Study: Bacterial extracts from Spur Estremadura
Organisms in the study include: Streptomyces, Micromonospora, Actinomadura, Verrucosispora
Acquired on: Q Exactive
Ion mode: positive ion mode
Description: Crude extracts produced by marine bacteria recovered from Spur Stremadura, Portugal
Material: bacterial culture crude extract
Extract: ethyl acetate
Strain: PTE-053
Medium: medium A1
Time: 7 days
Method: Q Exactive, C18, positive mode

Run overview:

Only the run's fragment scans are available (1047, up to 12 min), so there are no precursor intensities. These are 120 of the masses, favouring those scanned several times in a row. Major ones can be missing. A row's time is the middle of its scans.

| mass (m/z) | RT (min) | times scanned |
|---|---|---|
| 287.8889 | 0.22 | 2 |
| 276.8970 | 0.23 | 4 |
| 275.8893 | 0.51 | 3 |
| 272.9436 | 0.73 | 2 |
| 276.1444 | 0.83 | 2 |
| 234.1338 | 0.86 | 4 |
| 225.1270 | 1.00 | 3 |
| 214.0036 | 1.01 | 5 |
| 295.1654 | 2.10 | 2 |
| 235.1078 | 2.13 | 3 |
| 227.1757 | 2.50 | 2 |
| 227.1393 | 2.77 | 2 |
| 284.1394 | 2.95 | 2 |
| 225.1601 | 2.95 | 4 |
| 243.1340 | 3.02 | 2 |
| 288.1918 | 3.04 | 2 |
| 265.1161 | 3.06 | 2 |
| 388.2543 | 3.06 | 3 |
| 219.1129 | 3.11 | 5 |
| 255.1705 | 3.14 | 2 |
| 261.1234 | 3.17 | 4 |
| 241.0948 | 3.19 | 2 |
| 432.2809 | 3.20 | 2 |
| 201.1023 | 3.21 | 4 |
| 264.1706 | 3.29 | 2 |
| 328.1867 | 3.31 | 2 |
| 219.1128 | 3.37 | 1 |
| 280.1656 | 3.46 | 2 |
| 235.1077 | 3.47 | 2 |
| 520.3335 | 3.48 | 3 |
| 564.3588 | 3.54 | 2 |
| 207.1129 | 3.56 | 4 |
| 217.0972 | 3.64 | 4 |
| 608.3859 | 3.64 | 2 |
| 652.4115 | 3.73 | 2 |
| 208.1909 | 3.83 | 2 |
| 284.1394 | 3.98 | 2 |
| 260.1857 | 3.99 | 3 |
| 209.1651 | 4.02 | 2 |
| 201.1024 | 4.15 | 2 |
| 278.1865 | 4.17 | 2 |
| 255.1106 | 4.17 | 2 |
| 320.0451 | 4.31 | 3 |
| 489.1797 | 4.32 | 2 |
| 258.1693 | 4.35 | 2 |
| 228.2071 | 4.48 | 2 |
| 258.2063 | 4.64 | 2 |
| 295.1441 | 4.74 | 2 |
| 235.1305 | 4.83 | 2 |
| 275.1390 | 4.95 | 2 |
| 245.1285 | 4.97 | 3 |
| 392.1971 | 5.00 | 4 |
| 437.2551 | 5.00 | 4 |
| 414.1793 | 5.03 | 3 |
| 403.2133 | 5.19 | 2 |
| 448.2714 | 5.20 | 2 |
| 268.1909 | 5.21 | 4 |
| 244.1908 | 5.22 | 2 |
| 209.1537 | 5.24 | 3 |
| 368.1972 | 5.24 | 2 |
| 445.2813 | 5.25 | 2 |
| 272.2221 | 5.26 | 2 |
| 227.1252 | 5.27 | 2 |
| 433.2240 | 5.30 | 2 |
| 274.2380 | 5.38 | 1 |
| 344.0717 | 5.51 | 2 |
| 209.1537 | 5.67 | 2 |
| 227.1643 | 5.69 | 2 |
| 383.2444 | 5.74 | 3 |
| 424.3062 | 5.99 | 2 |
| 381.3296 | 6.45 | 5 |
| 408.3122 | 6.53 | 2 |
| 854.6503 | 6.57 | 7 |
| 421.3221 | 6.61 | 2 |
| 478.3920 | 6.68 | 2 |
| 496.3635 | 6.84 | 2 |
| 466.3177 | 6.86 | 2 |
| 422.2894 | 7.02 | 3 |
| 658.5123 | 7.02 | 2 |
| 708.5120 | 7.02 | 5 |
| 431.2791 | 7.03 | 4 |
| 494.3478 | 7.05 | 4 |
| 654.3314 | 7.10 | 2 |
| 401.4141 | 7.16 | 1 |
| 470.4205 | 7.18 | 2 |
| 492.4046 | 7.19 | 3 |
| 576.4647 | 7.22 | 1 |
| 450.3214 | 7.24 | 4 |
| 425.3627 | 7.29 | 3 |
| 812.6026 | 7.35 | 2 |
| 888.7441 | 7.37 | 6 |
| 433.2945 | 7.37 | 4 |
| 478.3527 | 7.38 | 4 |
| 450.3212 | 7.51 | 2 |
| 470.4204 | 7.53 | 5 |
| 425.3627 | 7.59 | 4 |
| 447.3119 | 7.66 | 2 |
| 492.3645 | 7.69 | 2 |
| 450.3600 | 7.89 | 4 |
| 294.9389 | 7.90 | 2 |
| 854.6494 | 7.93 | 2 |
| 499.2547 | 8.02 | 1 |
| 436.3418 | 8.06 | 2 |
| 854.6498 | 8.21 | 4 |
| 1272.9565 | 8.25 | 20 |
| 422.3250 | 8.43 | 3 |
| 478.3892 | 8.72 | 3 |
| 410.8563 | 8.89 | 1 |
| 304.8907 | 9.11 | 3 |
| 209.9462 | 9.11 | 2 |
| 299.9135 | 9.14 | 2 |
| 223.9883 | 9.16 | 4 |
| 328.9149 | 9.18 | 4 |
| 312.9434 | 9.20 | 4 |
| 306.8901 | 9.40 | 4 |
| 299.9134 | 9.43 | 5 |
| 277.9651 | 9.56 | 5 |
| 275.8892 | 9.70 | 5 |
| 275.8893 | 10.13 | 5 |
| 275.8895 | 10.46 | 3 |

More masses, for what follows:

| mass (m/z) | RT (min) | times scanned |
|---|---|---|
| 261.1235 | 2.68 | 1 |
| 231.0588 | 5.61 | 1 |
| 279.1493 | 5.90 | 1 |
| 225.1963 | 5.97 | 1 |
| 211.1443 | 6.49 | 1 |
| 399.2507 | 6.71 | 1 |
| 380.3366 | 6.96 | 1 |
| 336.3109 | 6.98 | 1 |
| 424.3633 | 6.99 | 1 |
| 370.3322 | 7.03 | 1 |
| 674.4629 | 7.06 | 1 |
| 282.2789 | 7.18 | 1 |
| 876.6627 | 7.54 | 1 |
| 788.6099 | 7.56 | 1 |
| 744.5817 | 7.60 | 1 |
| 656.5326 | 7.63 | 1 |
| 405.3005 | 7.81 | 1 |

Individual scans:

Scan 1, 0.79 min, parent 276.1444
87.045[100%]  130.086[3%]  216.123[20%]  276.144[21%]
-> Likely 2-[bis(2-acetyloxyethyl)amino]ethyl acetate, CC(=O)OCCN(CCOC(C)=O)CCOC(C)=O (C12H21NO6, [M+H]+).
Assigned peaks: 87.045 C4H7O2+ (*CCOC(C)=O); 216.123 C10H18NO4+ (*CCN(CCOC(C)=O)CCOC(C)=O); 276.144 C12H22NO6+ (precursor)
Candidates for C12H21NO6 [M+H]+, with the chance of each: 2-[bis(2-acetyloxyethyl)amino]ethyl acetate, CC(=O)OCCN(CCOC(C)=O)CCOC(C)=O (0.76); something else (0.24)

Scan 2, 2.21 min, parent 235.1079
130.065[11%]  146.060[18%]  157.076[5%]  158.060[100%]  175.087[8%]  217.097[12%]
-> Tentatively Bacilsubteramide A, CC(=O)NCCC1(O)C(=O)Nc2ccccc21 (C12H14N2O3, [M+H]+).
Assigned peaks: 130.065 C9H8N+; 146.060 C9H8NO+ (C3H7NO2 lost); 157.076 C10H9N2+ (C2H6O3 lost); 158.060 C10H8NO+ (C2H7NO2 lost); 175.087 C10H11N2O+ (C2H4O2 lost); 217.097 C12H13N2O2+ (H2O lost)
Candidates for C12H14N2O3 [M+H]+, with the chance of each: Bacilsubteramide A, CC(=O)NCCC1(O)C(=O)Nc2ccccc21 (0.68); something else (0.32)

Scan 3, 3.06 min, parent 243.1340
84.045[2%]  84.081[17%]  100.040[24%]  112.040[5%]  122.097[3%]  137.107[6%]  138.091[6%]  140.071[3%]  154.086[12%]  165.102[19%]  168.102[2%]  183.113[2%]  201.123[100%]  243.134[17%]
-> UNII-73HDP58ZFK, C11H18N2O4, [M+H]+, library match (level 2). SMILES CC(=O)N(O)CCCCCN1C(=O)CCC1=O The isomer CC(=O)N(O)CCCCCn1c(O)ccc1O fits about as well.
Assigned peaks: 84.081 C5H10N+; 100.040 C4H6NO2+; 112.040 C5H6NO2+; 122.097 C8H12N+; 137.107 C8H13N2+; 138.091 C8H12NO+; 140.071 C7H10NO2+; 154.086 C8H12NO2+ (C3H7NO2 lost); 165.102 C9H13N2O+ (C2H6O3 lost); 168.102 C9H14NO2+ (C2H5NO2 lost); 183.113 C9H15N2O2+ (C2H4O2 lost); 201.123 C9H17N2O3+ (C2H2O lost); 243.134 C11H19N2O4+ (precursor)

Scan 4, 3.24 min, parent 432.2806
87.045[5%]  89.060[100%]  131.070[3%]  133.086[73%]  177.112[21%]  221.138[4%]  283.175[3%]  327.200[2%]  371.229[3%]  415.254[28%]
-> Likely Nonaethylene glycol, OCCOCCOCCOCCOCCOCCOCCOCCOCCO (C18H38O10, [M+NH4]+).
Assigned peaks: 87.045 C4H7O2+; 89.060 C4H9O2+ (*CCOCCO); 133.086 C6H13O3+ (*CCOCCOCCO); 177.112 C8H17O4+ (*CCOCCOCCOCCO); 415.254 C18H39O10+ (NH3 lost)
Candidates for C18H38O10 [M+NH4]+, with the chance of each: Nonaethylene glycol, OCCOCCOCCOCCOCCOCCOCCOCCOCCO (0.88); something else (0.12)

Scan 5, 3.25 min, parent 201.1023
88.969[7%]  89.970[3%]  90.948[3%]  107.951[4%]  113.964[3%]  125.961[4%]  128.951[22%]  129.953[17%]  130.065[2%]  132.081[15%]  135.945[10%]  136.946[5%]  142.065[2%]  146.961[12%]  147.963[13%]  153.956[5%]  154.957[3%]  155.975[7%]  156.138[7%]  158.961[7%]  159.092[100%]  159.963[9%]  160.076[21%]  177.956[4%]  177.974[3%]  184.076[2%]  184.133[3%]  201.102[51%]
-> Tentatively N-Acetylserotonin, CC(=O)NCCc1c[nH]c2ccc(O)cc12 (C12H14N2O2, [M+H-H2O]+).
Assigned peaks: 132.081 C9H10N+ (C3H3NO lost); 159.092 C10H11N2+ (C2H2O lost); 160.076 C10H10NO+ (C2H3N lost); 201.102 C12H13N2O+ (precursor)
Candidates for C12H14N2O2 [M+H-H2O]+, with the chance of each: N-Acetylserotonin, CC(=O)NCCc1c[nH]c2ccc(O)cc12 (0.55); something else (0.45)

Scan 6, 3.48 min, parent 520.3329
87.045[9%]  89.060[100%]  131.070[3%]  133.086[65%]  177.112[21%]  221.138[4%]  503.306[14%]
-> [M+NH4]+, C22H46O12, C(COCCO)OCCOCCOCCOCCOCCOCCOCCOCCOCCO, undecaethylene glycol [level 2].
Assigned peaks: 87.045 C4H7O2+; 89.060 C4H9O2+ (*CCOCCO); 131.070 C6H11O3+; 133.086 C6H13O3+ (*CCOCCOCCO); 177.112 C8H17O4+ (*CCOCCOCCOCCO); 221.138 C10H21O5+ (*CCOCCOCCOCCOCCO); 503.306 C22H47O12+ (NH3 lost)

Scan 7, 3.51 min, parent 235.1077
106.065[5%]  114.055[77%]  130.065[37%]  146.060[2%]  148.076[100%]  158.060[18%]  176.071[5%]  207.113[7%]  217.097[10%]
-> Tentatively N-[3-(2-formamidophenyl)-3-oxopropyl]acetamide, CC(=O)NCCC(=O)c1ccccc1NC=O (C12H14N2O3, [M+H]+).
Assigned peaks: 106.065 C7H8N+; 114.055 C5H8NO2+; 130.065 C9H8N+; 148.076 C9H10NO+ (C3H5NO2 lost); 158.060 C10H8NO+ (C2H7NO2 lost); 176.071 C10H10NO2+ (C2H5NO lost); 207.113 C11H15N2O2+ (CO lost); 217.097 C12H13N2O2+ (H2O lost)
Candidates for C12H14N2O3 [M+H]+, with the chance of each: N-[3-(2-formamidophenyl)-3-oxopropyl]acetamide, CC(=O)NCCC(=O)c1ccccc1NC=O (0.64); something else (0.36)

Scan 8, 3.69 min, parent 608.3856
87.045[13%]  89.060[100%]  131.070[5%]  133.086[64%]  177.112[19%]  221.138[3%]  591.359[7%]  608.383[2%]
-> [M+NH4]+ of C26H54O14. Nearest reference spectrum HO-PEG13-OH, C(COCCOCCOCCOCCOCCOCCOCCOCCOCCOCCOCCO)OCCO; the fit is partial, so an isomer is as likely.
Assigned peaks: 87.045 C4H7O2+; 89.060 C4H9O2+; 133.086 C6H13O3+; 177.112 C8H17O4+; 221.138 C10H21O5+; 608.383 C26H58NO14+ (precursor)

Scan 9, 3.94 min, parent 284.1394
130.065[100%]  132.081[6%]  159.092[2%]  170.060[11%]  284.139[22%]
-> [M+H]+ of cyclo(L-Trp-L-Pro) (C16H17N3O2); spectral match. O=C1NC(Cc2c[nH]c3ccccc23)C(=O)N2CCCC12.
Assigned peaks: 130.065 C9H8N+ indolylmethyl (quinolinium); 132.081 C9H10N+ (*Cc1c[nH]c2ccccc12); 159.092 C10H11N2+ tryptophan immonium; 170.060 C11H8NO+; 284.139 C16H18N3O2+ (precursor)

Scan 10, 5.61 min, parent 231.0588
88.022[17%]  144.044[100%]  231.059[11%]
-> Tentatively 3-(4,5-dihydro-1,3-thiazole-2-carbonyl)-1H-indole, O=C(C1=NCCS1)c1c[nH]c2ccccc12 (C12H10N2OS, [M+H]+). Class: Indoles and derivatives.
Assigned peaks: 88.022 C3H6NS+; 144.044 C9H6NO+ (C3H5NS lost); 231.059 C12H11N2OS+ (precursor)
Candidates for C12H10N2OS [M+H]+, with the chance of each: 3-(4,5-dihydro-1,3-thiazole-2-carbonyl)-1H-indole, O=C(C1=NCCS1)c1c[nH]c2ccccc12 (0.56); something else (0.44)

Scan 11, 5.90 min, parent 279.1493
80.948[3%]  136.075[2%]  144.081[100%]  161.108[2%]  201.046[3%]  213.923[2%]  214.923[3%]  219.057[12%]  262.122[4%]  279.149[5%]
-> Tentatively N-[2-(1H-indol-3-yl)ethyl]-2-phenylacetamide, O=C(Cc1ccccc1)NCCc1c[nH]c2ccccc12 (C18H18N2O, [M+H]+).
Assigned peaks: 144.081 C10H10N+; 279.149 C18H19N2O+ (precursor)
Candidates for C18H18N2O [M+H]+, with the chance of each: N-[2-(1H-indol-3-yl)ethyl]-2-phenylacetamide, O=C(Cc1ccccc1)NCCc1c[nH]c2ccccc12 (0.64); something else (0.36)

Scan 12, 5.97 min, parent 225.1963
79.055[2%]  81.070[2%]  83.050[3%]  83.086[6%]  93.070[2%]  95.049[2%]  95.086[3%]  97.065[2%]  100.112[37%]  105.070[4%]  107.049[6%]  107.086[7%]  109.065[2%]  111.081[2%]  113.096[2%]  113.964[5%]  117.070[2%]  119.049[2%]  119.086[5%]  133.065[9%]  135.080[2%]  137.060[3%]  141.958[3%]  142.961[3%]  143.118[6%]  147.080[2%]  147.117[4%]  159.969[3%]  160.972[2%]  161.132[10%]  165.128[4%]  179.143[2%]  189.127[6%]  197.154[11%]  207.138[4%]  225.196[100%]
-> Tentatively Dicyclohexylurea, O=C(NC1CCCCC1)NC1CCCCC1 (C13H24N2O, [M+H]+).
Assigned peaks: 79.055 C6H7+; 81.070 C6H9+; 83.050 C5H7O+; 83.086 C6H11+; 93.070 C7H9+; 95.049 C6H7O+; 95.086 C7H11+; 97.065 C6H9O+; 100.112 C6H14N+; 105.070 C8H9+; 107.049 C7H7O+; 107.086 C8H11+; 109.065 C7H9O+; 111.081 C7H11O+; 113.096 C7H13O+; 117.070 C9H9+; 119.049 C8H7O+; 119.086 C9H11+; 143.118 C7H15N2O+ (C6H10 lost); 147.117 C11H15+; 161.132 C12H17+; 165.128 C11H17O+ (C2H8N2 lost); 179.143 C12H19O+ (CH6N2 lost); 225.196 C13H25N2O+ (precursor)
Candidates for C13H24N2O [M+H]+, with the chance of each: Dicyclohexylurea, O=C(NC1CCCCC1)NC1CCCCC1 (0.58); something else (0.42)

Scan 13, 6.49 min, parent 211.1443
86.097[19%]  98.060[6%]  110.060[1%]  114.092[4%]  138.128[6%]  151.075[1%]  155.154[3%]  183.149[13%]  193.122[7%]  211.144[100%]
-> [M+H]+ of C11H18N2O2; a weak lead is Cyclo(proline-leucine), CC(C)CC1NC(=O)C2CCCN2C1=O or something close to it.
Assigned peaks: 86.097 C5H12N+; 98.060 C5H8NO+; 110.060 C6H8NO+; 114.092 C6H12NO+ (C5H7NO lost); 138.128 C9H16N+ (C2H3NO2 lost); 151.075 C9H11O2+ (C2H8N2 lost); 155.154 C9H19N2+ (C2O2 lost); 183.149 C10H19N2O+ (CO lost); 211.144 C11H19N2O2+ (precursor)
Candidates for C11H18N2O2 [M+H]+, with the chance of each: Cyclo(proline-leucine), CC(C)CC1NC(=O)C2CCCN2C1=O (0.22); CCCCC1NC(=O)C2CCCN2C1=O (0.06); something else (0.72)

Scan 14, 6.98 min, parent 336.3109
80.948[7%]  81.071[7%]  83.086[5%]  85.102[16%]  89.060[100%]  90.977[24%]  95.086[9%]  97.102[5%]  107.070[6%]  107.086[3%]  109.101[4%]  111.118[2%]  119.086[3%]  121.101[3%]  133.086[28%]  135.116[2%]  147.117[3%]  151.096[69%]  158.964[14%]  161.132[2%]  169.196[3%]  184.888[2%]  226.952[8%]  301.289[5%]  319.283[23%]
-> Likely Triethylene Glycol Monododecyl Ether, CCCCCCCCCCCCOCCOCCOCCO or a close isomer (C18H38O4, [M+NH4]+).
Assigned peaks: 81.071 C6H9+; 83.086 C6H11+; 85.102 C6H13+; 95.086 C7H11+; 97.102 C7H13+; 107.070 C4H11O3+; 109.101 C8H13+; 151.096 C6H15O4+

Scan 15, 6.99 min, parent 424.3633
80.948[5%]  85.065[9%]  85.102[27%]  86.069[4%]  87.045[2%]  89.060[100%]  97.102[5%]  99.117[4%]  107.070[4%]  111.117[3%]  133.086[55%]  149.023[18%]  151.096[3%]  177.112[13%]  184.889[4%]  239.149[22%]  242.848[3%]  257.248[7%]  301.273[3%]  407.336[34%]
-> [M+NH4]+ of C22H46O6; a weak lead is Laureth-5, CCCCCCCCCCCCOCCOCCOCCOCCOCCO or something close to it. Class: Organooxygen compounds.
Assigned peaks: 85.065 C5H9O+; 85.102 C6H13+; 97.102 C7H13+; 239.149 C10H23O6+; 407.336 C22H47O6+ (NH3 lost)

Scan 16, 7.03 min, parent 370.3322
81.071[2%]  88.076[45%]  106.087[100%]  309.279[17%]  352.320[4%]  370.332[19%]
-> Likely the lipid FA 18:1 amide of diethanolamine (C22H43NO3, [M+H]+).
Assigned peaks: 88.076 C4H10NO+; 106.087 C4H12NO2+; 309.279 C20H37O2+ (C2H7NO lost); 370.332 C22H44NO3+ (precursor)

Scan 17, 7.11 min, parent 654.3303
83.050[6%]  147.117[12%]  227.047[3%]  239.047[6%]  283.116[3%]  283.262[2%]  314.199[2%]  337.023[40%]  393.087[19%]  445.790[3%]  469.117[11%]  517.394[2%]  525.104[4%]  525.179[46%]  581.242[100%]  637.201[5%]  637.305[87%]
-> Tentatively CC(C)(C)c1ccc(OP2(=O)OCC3(CO2)COP(=O)(Oc2ccc(C(C)(C)C)cc2C(C)(C)C)OC3)c(C(C)(C)C)c1 (C33H50O8P2, [M+NH4]+).
Assigned peaks: 83.050 C5H7O+; 147.117 C11H15+; 239.047 C11H12O4P+; 337.023 C11H15O8P2+; 393.087 C15H23O8P2+; 469.117 C21H27O8P2+; 525.179 C25H35O8P2+; 581.242 C29H43O8P2+ (C4H11N lost); 637.305 C33H51O8P2+ (NH3 lost)
Candidates for C33H50O8P2 [M+NH4]+, with the chance of each: CC(C)(C)c1ccc(OP2(=O)OCC3(CO2)COP(=O)(Oc2ccc(C(C)(C)C)cc2C(C)(C)C)OC3)c(C(C)(C)C)c1 (0.66); something else (0.34)

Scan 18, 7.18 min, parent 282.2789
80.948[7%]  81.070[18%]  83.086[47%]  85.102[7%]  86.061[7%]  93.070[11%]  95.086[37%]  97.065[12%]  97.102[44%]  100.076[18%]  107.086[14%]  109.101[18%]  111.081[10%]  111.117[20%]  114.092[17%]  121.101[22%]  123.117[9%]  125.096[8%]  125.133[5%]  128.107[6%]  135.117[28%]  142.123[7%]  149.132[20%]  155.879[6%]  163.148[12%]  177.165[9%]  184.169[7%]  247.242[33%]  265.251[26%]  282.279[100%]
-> Tentatively the lipid FA 18:1 amide (C18H35NO, [M+H]+).
Assigned peaks: 81.070 C6H9+; 83.086 C6H11+; 85.102 C6H13+; 86.061 C4H8NO+; 93.070 C7H9+; 95.086 C7H11+; 97.065 C6H9O+; 97.102 C7H13+; 100.076 C5H10NO+; 107.086 C8H11+; 109.101 C8H13+; 111.081 C7H11O+; 111.117 C8H15+; 114.092 C6H12NO+; 121.101 C9H13+; 123.117 C9H15+; 125.096 C8H13O+; 125.133 C9H17+; 128.107 C7H14NO+; 135.117 C10H15+; 142.123 C8H16NO+; 149.132 C11H17+; 184.169 C11H22NO+ (C7H14 lost); 247.242 C18H31+ (H2O + NH3 lost); 282.279 C18H36NO+ (precursor)

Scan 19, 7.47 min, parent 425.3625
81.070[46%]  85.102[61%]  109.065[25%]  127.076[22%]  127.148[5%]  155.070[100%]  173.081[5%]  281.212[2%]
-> Likely DINCH, CC(C)CCCCCCOC(=O)C1CCCCC1C(=O)OCCCCCCC(C)C (C26H48O4, [M+H]+). Class: Fatty Acyls.
Assigned peaks: 81.070 C6H9+; 85.102 C6H13+ (*CCCC(C)C); 109.065 C7H9O+; 127.076 C7H11O2+; 127.148 C9H19+ (*CCCCCCC(C)C); 155.070 C8H11O3+; 173.081 C8H13O4+
Candidates for C26H48O4 [M+H]+, with the chance of each: DINCH, CC(C)CCCCCCOC(=O)C1CCCCC1C(=O)OCCCCCCC(C)C (0.82); dinonyl cyclohexane-1,2-dicarboxylate, CCCCCCCCCOC(=O)C1CCCCC1C(=O)OCCCCCCCCC (0.04); something else (0.14)

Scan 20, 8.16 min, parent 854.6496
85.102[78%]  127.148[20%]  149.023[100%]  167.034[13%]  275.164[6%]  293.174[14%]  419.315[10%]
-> [2M+NH4]+ of C26H42O4; a weak lead is Diisononyl phthalate, CC(C)CCCCCCOC(=O)c1ccccc1C(=O)OCCCCCCC(C)C or something close to it. Class: Benzene and substituted derivatives. This ion alone may not settle the call.
Assigned peaks: 85.102 C6H13+; 127.148 C9H19+; 149.023 C8H5O3+; 167.034 C8H7O4+; 275.164 C17H23O3+; 293.174 C17H25O4+; 419.315 C26H43O4+

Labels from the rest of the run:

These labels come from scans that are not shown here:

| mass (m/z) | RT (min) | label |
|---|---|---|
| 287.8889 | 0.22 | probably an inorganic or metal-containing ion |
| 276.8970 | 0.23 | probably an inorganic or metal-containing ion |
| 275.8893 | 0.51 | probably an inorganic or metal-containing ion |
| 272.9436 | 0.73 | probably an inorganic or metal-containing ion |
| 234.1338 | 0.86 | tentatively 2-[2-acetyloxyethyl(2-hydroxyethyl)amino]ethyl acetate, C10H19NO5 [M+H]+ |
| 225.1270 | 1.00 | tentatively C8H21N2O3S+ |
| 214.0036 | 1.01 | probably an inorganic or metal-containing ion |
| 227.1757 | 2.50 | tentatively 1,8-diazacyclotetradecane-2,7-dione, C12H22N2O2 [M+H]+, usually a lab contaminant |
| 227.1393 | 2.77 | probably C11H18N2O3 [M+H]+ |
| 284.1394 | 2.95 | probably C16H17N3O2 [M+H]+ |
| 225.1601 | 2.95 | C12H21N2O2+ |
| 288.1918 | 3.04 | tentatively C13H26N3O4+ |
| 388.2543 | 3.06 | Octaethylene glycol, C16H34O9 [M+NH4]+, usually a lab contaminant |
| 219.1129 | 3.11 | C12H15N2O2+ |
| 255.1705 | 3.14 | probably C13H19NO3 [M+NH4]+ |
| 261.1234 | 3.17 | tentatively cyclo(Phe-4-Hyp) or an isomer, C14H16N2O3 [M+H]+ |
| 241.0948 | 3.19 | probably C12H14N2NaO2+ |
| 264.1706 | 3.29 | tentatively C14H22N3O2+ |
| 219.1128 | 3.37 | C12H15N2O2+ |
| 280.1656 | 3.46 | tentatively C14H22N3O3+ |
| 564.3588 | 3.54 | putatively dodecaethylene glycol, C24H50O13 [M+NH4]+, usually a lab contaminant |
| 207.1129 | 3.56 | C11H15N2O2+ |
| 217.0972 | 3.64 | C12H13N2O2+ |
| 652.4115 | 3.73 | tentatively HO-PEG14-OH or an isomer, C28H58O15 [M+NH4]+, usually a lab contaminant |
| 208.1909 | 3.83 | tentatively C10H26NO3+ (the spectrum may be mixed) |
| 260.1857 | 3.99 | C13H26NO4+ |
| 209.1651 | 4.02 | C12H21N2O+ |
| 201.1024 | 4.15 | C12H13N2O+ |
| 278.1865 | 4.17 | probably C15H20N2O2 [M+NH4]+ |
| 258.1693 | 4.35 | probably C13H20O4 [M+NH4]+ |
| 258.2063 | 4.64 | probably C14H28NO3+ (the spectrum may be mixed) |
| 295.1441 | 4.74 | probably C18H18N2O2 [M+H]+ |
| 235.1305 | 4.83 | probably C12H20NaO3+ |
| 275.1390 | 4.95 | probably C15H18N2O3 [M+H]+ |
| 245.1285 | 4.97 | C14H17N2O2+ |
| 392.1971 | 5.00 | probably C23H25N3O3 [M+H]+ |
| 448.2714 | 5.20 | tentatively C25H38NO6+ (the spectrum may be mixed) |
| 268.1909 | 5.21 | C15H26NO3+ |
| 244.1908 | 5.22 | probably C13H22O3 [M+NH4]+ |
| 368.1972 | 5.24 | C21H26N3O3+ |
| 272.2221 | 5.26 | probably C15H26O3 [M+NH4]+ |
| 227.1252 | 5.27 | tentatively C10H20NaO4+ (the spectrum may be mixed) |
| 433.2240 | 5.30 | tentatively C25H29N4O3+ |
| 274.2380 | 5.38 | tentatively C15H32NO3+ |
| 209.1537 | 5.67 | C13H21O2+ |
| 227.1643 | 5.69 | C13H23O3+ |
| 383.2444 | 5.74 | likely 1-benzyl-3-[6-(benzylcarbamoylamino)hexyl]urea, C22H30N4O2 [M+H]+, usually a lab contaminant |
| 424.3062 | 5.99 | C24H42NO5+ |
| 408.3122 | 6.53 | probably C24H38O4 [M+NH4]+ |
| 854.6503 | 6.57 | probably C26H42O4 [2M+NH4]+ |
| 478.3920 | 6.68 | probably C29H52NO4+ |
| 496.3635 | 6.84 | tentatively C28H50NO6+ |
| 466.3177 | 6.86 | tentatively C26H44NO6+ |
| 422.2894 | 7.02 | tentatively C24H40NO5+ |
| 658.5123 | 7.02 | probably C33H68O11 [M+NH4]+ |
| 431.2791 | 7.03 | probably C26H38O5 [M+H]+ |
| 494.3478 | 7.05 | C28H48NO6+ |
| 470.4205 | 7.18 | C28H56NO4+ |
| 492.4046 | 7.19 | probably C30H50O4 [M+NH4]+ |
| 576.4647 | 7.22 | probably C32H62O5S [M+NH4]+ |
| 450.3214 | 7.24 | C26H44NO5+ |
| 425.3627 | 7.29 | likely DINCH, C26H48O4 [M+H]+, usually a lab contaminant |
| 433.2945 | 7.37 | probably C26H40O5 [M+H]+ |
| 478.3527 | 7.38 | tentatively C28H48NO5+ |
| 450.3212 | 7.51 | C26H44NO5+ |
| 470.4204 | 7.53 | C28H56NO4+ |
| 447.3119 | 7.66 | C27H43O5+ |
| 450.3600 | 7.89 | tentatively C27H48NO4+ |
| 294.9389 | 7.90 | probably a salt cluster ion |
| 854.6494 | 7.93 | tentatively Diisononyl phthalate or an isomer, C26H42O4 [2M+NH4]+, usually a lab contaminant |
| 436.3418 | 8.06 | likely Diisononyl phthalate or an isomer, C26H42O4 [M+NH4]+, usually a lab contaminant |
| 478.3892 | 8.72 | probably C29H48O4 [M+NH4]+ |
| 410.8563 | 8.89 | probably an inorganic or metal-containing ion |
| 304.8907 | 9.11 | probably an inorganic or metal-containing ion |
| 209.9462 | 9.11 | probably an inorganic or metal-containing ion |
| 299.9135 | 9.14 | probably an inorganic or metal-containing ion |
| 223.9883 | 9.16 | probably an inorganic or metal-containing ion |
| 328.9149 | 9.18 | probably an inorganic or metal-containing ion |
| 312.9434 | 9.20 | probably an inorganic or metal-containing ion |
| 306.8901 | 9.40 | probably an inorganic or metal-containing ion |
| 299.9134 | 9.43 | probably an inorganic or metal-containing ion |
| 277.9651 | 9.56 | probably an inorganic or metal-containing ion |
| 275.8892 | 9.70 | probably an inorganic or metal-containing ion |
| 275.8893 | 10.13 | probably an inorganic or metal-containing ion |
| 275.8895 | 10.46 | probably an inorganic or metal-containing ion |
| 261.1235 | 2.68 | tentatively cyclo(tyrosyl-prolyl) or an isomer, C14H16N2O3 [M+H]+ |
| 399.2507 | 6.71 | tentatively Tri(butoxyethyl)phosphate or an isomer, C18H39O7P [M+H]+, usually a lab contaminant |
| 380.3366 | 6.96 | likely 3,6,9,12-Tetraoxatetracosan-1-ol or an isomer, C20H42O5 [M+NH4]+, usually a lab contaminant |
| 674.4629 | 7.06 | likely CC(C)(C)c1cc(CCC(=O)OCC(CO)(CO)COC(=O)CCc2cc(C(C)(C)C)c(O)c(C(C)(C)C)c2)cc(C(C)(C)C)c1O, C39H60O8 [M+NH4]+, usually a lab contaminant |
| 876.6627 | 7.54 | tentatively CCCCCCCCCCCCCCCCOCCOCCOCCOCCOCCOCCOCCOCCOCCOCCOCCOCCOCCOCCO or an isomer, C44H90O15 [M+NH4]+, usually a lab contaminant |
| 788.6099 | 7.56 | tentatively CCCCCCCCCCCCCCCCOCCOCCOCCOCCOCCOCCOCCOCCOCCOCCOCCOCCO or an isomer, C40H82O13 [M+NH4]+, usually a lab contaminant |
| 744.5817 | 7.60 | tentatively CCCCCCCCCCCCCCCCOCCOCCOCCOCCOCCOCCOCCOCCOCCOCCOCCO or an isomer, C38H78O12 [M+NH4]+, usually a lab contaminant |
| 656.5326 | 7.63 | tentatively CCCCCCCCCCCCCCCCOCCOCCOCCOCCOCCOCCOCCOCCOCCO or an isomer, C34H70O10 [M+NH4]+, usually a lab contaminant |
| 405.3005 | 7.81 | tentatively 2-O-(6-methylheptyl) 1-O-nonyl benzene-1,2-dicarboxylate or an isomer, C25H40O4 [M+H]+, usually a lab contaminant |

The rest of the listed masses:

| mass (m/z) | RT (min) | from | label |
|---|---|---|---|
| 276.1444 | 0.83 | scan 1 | likely 2-[bis(2-acetyloxyethyl)amino]ethyl acetate, C12H21NO6 [M+H]+, usually a lab contaminant |
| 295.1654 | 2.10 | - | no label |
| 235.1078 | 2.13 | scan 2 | tentatively Bacilsubteramide A, C12H14N2O3 [M+H]+ |
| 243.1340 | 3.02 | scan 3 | putatively UNII-73HDP58ZFK or an isomer, C11H18N2O4 [M+H]+ |
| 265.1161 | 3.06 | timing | probably [M+Na]+ of the molecule that gives 243.1340 (putatively UNII-73HDP58ZFK or an isomer) |
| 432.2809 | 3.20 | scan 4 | likely Nonaethylene glycol, C18H38O10 [M+NH4]+, usually a lab contaminant |
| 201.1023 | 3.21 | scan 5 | tentatively N-Acetylserotonin, C12H14N2O2 [M+H-H2O]+ |
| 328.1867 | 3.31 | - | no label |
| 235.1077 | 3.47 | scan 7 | tentatively N-[3-(2-formamidophenyl)-3-oxopropyl]acetamide, C12H14N2O3 [M+H]+ |
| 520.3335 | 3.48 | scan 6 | putatively undecaethylene glycol, C22H46O12 [M+NH4]+, usually a lab contaminant |
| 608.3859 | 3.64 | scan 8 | tentatively HO-PEG13-OH or an isomer, C26H54O14 [M+NH4]+, usually a lab contaminant |
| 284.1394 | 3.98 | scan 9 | putatively cyclo(L-Trp-L-Pro), C16H17N3O2 [M+H]+ |
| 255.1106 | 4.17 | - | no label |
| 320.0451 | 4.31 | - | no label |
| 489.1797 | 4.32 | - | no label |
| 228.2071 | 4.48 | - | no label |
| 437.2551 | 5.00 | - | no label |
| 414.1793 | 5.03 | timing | probably [M+Na]+ of the molecule that gives 392.1971 (C23H25N3O3) |
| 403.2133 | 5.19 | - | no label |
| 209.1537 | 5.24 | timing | probably [M+H-H2O]+ of the molecule that gives 244.1908 (C13H22O3) |
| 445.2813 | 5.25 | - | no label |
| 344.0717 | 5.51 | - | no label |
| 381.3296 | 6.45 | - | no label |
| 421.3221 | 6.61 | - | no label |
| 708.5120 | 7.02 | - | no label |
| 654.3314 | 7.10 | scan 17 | tentatively CC(C)(C)c1ccc(OP2(=O)OCC3(CO2)COP(=O)(Oc2ccc(C(C)(C)C)cc2C(C)(C)C)OC3)c(C(C)(C)C)c1, C33H50O8P2 [M+NH4]+, usually a lab contaminant |
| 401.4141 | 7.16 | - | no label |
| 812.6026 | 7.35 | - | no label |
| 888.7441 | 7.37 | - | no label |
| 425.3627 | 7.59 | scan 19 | likely DINCH, C26H48O4 [M+H]+, usually a lab contaminant |
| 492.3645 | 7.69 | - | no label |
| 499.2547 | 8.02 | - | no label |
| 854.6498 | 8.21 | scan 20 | tentatively Diisononyl phthalate or an isomer, C26H42O4 [2M+NH4]+, usually a lab contaminant |
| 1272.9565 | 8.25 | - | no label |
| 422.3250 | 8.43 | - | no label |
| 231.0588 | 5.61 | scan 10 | tentatively 3-(4,5-dihydro-1,3-thiazole-2-carbonyl)-1H-indole, C12H10N2OS [M+H]+ |
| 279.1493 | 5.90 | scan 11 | tentatively N-[2-(1H-indol-3-yl)ethyl]-2-phenylacetamide, C18H18N2O [M+H]+ |
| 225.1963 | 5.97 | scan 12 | tentatively Dicyclohexylurea, C13H24N2O [M+H]+, usually a lab contaminant |
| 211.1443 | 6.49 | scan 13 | tentatively Cyclo(proline-leucine) or an isomer, C11H18N2O2 [M+H]+ |
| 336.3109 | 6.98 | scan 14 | likely Triethylene Glycol Monododecyl Ether or an isomer, C18H38O4 [M+NH4]+, usually a lab contaminant |
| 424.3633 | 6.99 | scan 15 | tentatively Laureth-5 or an isomer, C22H46O6 [M+NH4]+, usually a lab contaminant |
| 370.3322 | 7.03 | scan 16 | likely FA 18:1 amide of diethanolamine, C22H43NO3 [M+H]+, usually a lab contaminant |
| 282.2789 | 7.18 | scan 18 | tentatively FA 18:1 amide, C18H35NO [M+H]+, usually a lab contaminant |

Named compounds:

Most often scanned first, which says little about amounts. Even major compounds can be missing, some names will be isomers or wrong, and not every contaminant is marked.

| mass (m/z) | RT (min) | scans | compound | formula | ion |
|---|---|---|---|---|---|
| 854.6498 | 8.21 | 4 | tentatively Diisononyl phthalate or an isomer, usually a lab contaminant | C26H42O4 | [2M+NH4]+ |
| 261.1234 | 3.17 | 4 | tentatively cyclo(Phe-4-Hyp) or an isomer | C14H16N2O3 | [M+H]+ |
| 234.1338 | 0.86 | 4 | tentatively 2-[2-acetyloxyethyl(2-hydroxyethyl)amino]ethyl acetate | C10H19NO5 | [M+H]+ |
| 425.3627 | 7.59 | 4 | likely DINCH, usually a lab contaminant | C26H48O4 | [M+H]+ |
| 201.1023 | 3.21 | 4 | tentatively N-Acetylserotonin | C12H14N2O2 | [M+H-H2O]+ |
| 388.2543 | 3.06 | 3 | Octaethylene glycol, usually a lab contaminant | C16H34O9 | [M+NH4]+ |
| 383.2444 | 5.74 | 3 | likely 1-benzyl-3-[6-(benzylcarbamoylamino)hexyl]urea, usually a lab contaminant | C22H30N4O2 | [M+H]+ |
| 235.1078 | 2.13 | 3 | tentatively Bacilsubteramide A | C12H14N2O3 | [M+H]+ |
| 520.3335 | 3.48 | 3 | putatively undecaethylene glycol, usually a lab contaminant | C22H46O12 | [M+NH4]+ |
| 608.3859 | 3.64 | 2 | tentatively HO-PEG13-OH or an isomer, usually a lab contaminant | C26H54O14 | [M+NH4]+ |
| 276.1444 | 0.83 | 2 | likely 2-[bis(2-acetyloxyethyl)amino]ethyl acetate, usually a lab contaminant | C12H21NO6 | [M+H]+ |
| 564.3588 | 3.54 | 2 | putatively dodecaethylene glycol, usually a lab contaminant | C24H50O13 | [M+NH4]+ |
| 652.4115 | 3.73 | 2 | tentatively HO-PEG14-OH or an isomer, usually a lab contaminant | C28H58O15 | [M+NH4]+ |
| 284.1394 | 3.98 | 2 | putatively cyclo(L-Trp-L-Pro) | C16H17N3O2 | [M+H]+ |
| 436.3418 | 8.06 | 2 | likely Diisononyl phthalate or an isomer, usually a lab contaminant | C26H42O4 | [M+NH4]+ |
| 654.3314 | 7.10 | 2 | tentatively CC(C)(C)c1ccc(OP2(=O)OCC3(CO2)COP(=O)(Oc2ccc(C(C)(C)C)cc2C(C)(C)C)OC3)c(C(C)(C)C)c1, usually a lab contaminant | C33H50O8P2 | [M+NH4]+ |
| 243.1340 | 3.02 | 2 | putatively UNII-73HDP58ZFK or an isomer | C11H18N2O4 | [M+H]+ |
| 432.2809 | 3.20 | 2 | likely Nonaethylene glycol, usually a lab contaminant | C18H38O10 | [M+NH4]+ |
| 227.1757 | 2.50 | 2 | tentatively 1,8-diazacyclotetradecane-2,7-dione, usually a lab contaminant | C12H22N2O2 | [M+H]+ |
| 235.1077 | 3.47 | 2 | tentatively N-[3-(2-formamidophenyl)-3-oxopropyl]acetamide | C12H14N2O3 | [M+H]+ |
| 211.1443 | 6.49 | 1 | tentatively Cyclo(proline-leucine) or an isomer | C11H18N2O2 | [M+H]+ |
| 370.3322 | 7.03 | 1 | likely FA 18:1 amide of diethanolamine, usually a lab contaminant | C22H43NO3 | [M+H]+ |
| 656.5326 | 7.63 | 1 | tentatively CCCCCCCCCCCCCCCCOCCOCCOCCOCCOCCOCCOCCOCCOCCO or an isomer, usually a lab contaminant | C34H70O10 | [M+NH4]+ |
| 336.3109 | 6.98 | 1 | likely Triethylene Glycol Monododecyl Ether or an isomer, usually a lab contaminant | C18H38O4 | [M+NH4]+ |
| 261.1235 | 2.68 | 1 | tentatively cyclo(tyrosyl-prolyl) or an isomer | C14H16N2O3 | [M+H]+ |
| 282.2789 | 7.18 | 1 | tentatively FA 18:1 amide, usually a lab contaminant | C18H35NO | [M+H]+ |
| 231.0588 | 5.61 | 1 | tentatively 3-(4,5-dihydro-1,3-thiazole-2-carbonyl)-1H-indole | C12H10N2OS | [M+H]+ |
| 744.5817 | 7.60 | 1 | tentatively CCCCCCCCCCCCCCCCOCCOCCOCCOCCOCCOCCOCCOCCOCCOCCOCCO or an isomer, usually a lab contaminant | C38H78O12 | [M+NH4]+ |
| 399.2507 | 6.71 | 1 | tentatively Tri(butoxyethyl)phosphate or an isomer, usually a lab contaminant | C18H39O7P | [M+H]+ |
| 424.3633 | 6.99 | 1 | tentatively Laureth-5 or an isomer, usually a lab contaminant | C22H46O6 | [M+NH4]+ |
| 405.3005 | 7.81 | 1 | tentatively 2-O-(6-methylheptyl) 1-O-nonyl benzene-1,2-dicarboxylate or an isomer, usually a lab contaminant | C25H40O4 | [M+H]+ |
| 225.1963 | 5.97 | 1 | tentatively Dicyclohexylurea, usually a lab contaminant | C13H24N2O | [M+H]+ |
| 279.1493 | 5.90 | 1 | tentatively N-[2-(1H-indol-3-yl)ethyl]-2-phenylacetamide | C18H18N2O | [M+H]+ |
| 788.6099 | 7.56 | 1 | tentatively CCCCCCCCCCCCCCCCOCCOCCOCCOCCOCCOCCOCCOCCOCCOCCOCCOCCO or an isomer, usually a lab contaminant | C40H82O13 | [M+NH4]+ |
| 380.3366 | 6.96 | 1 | likely 3,6,9,12-Tetraoxatetracosan-1-ol or an isomer, usually a lab contaminant | C20H42O5 | [M+NH4]+ |
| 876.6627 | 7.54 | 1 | tentatively CCCCCCCCCCCCCCCCOCCOCCOCCOCCOCCOCCOCCOCCOCCOCCOCCOCCOCCOCCO or an isomer, usually a lab contaminant | C44H90O15 | [M+NH4]+ |
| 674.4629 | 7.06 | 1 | likely CC(C)(C)c1cc(CCC(=O)OCC(CO)(CO)COC(=O)CCc2cc(C(C)(C)C)c(O)c(C(C)(C)C)c2)cc(C(C)(C)C)c1O, usually a lab contaminant | C39H60O8 | [M+NH4]+ |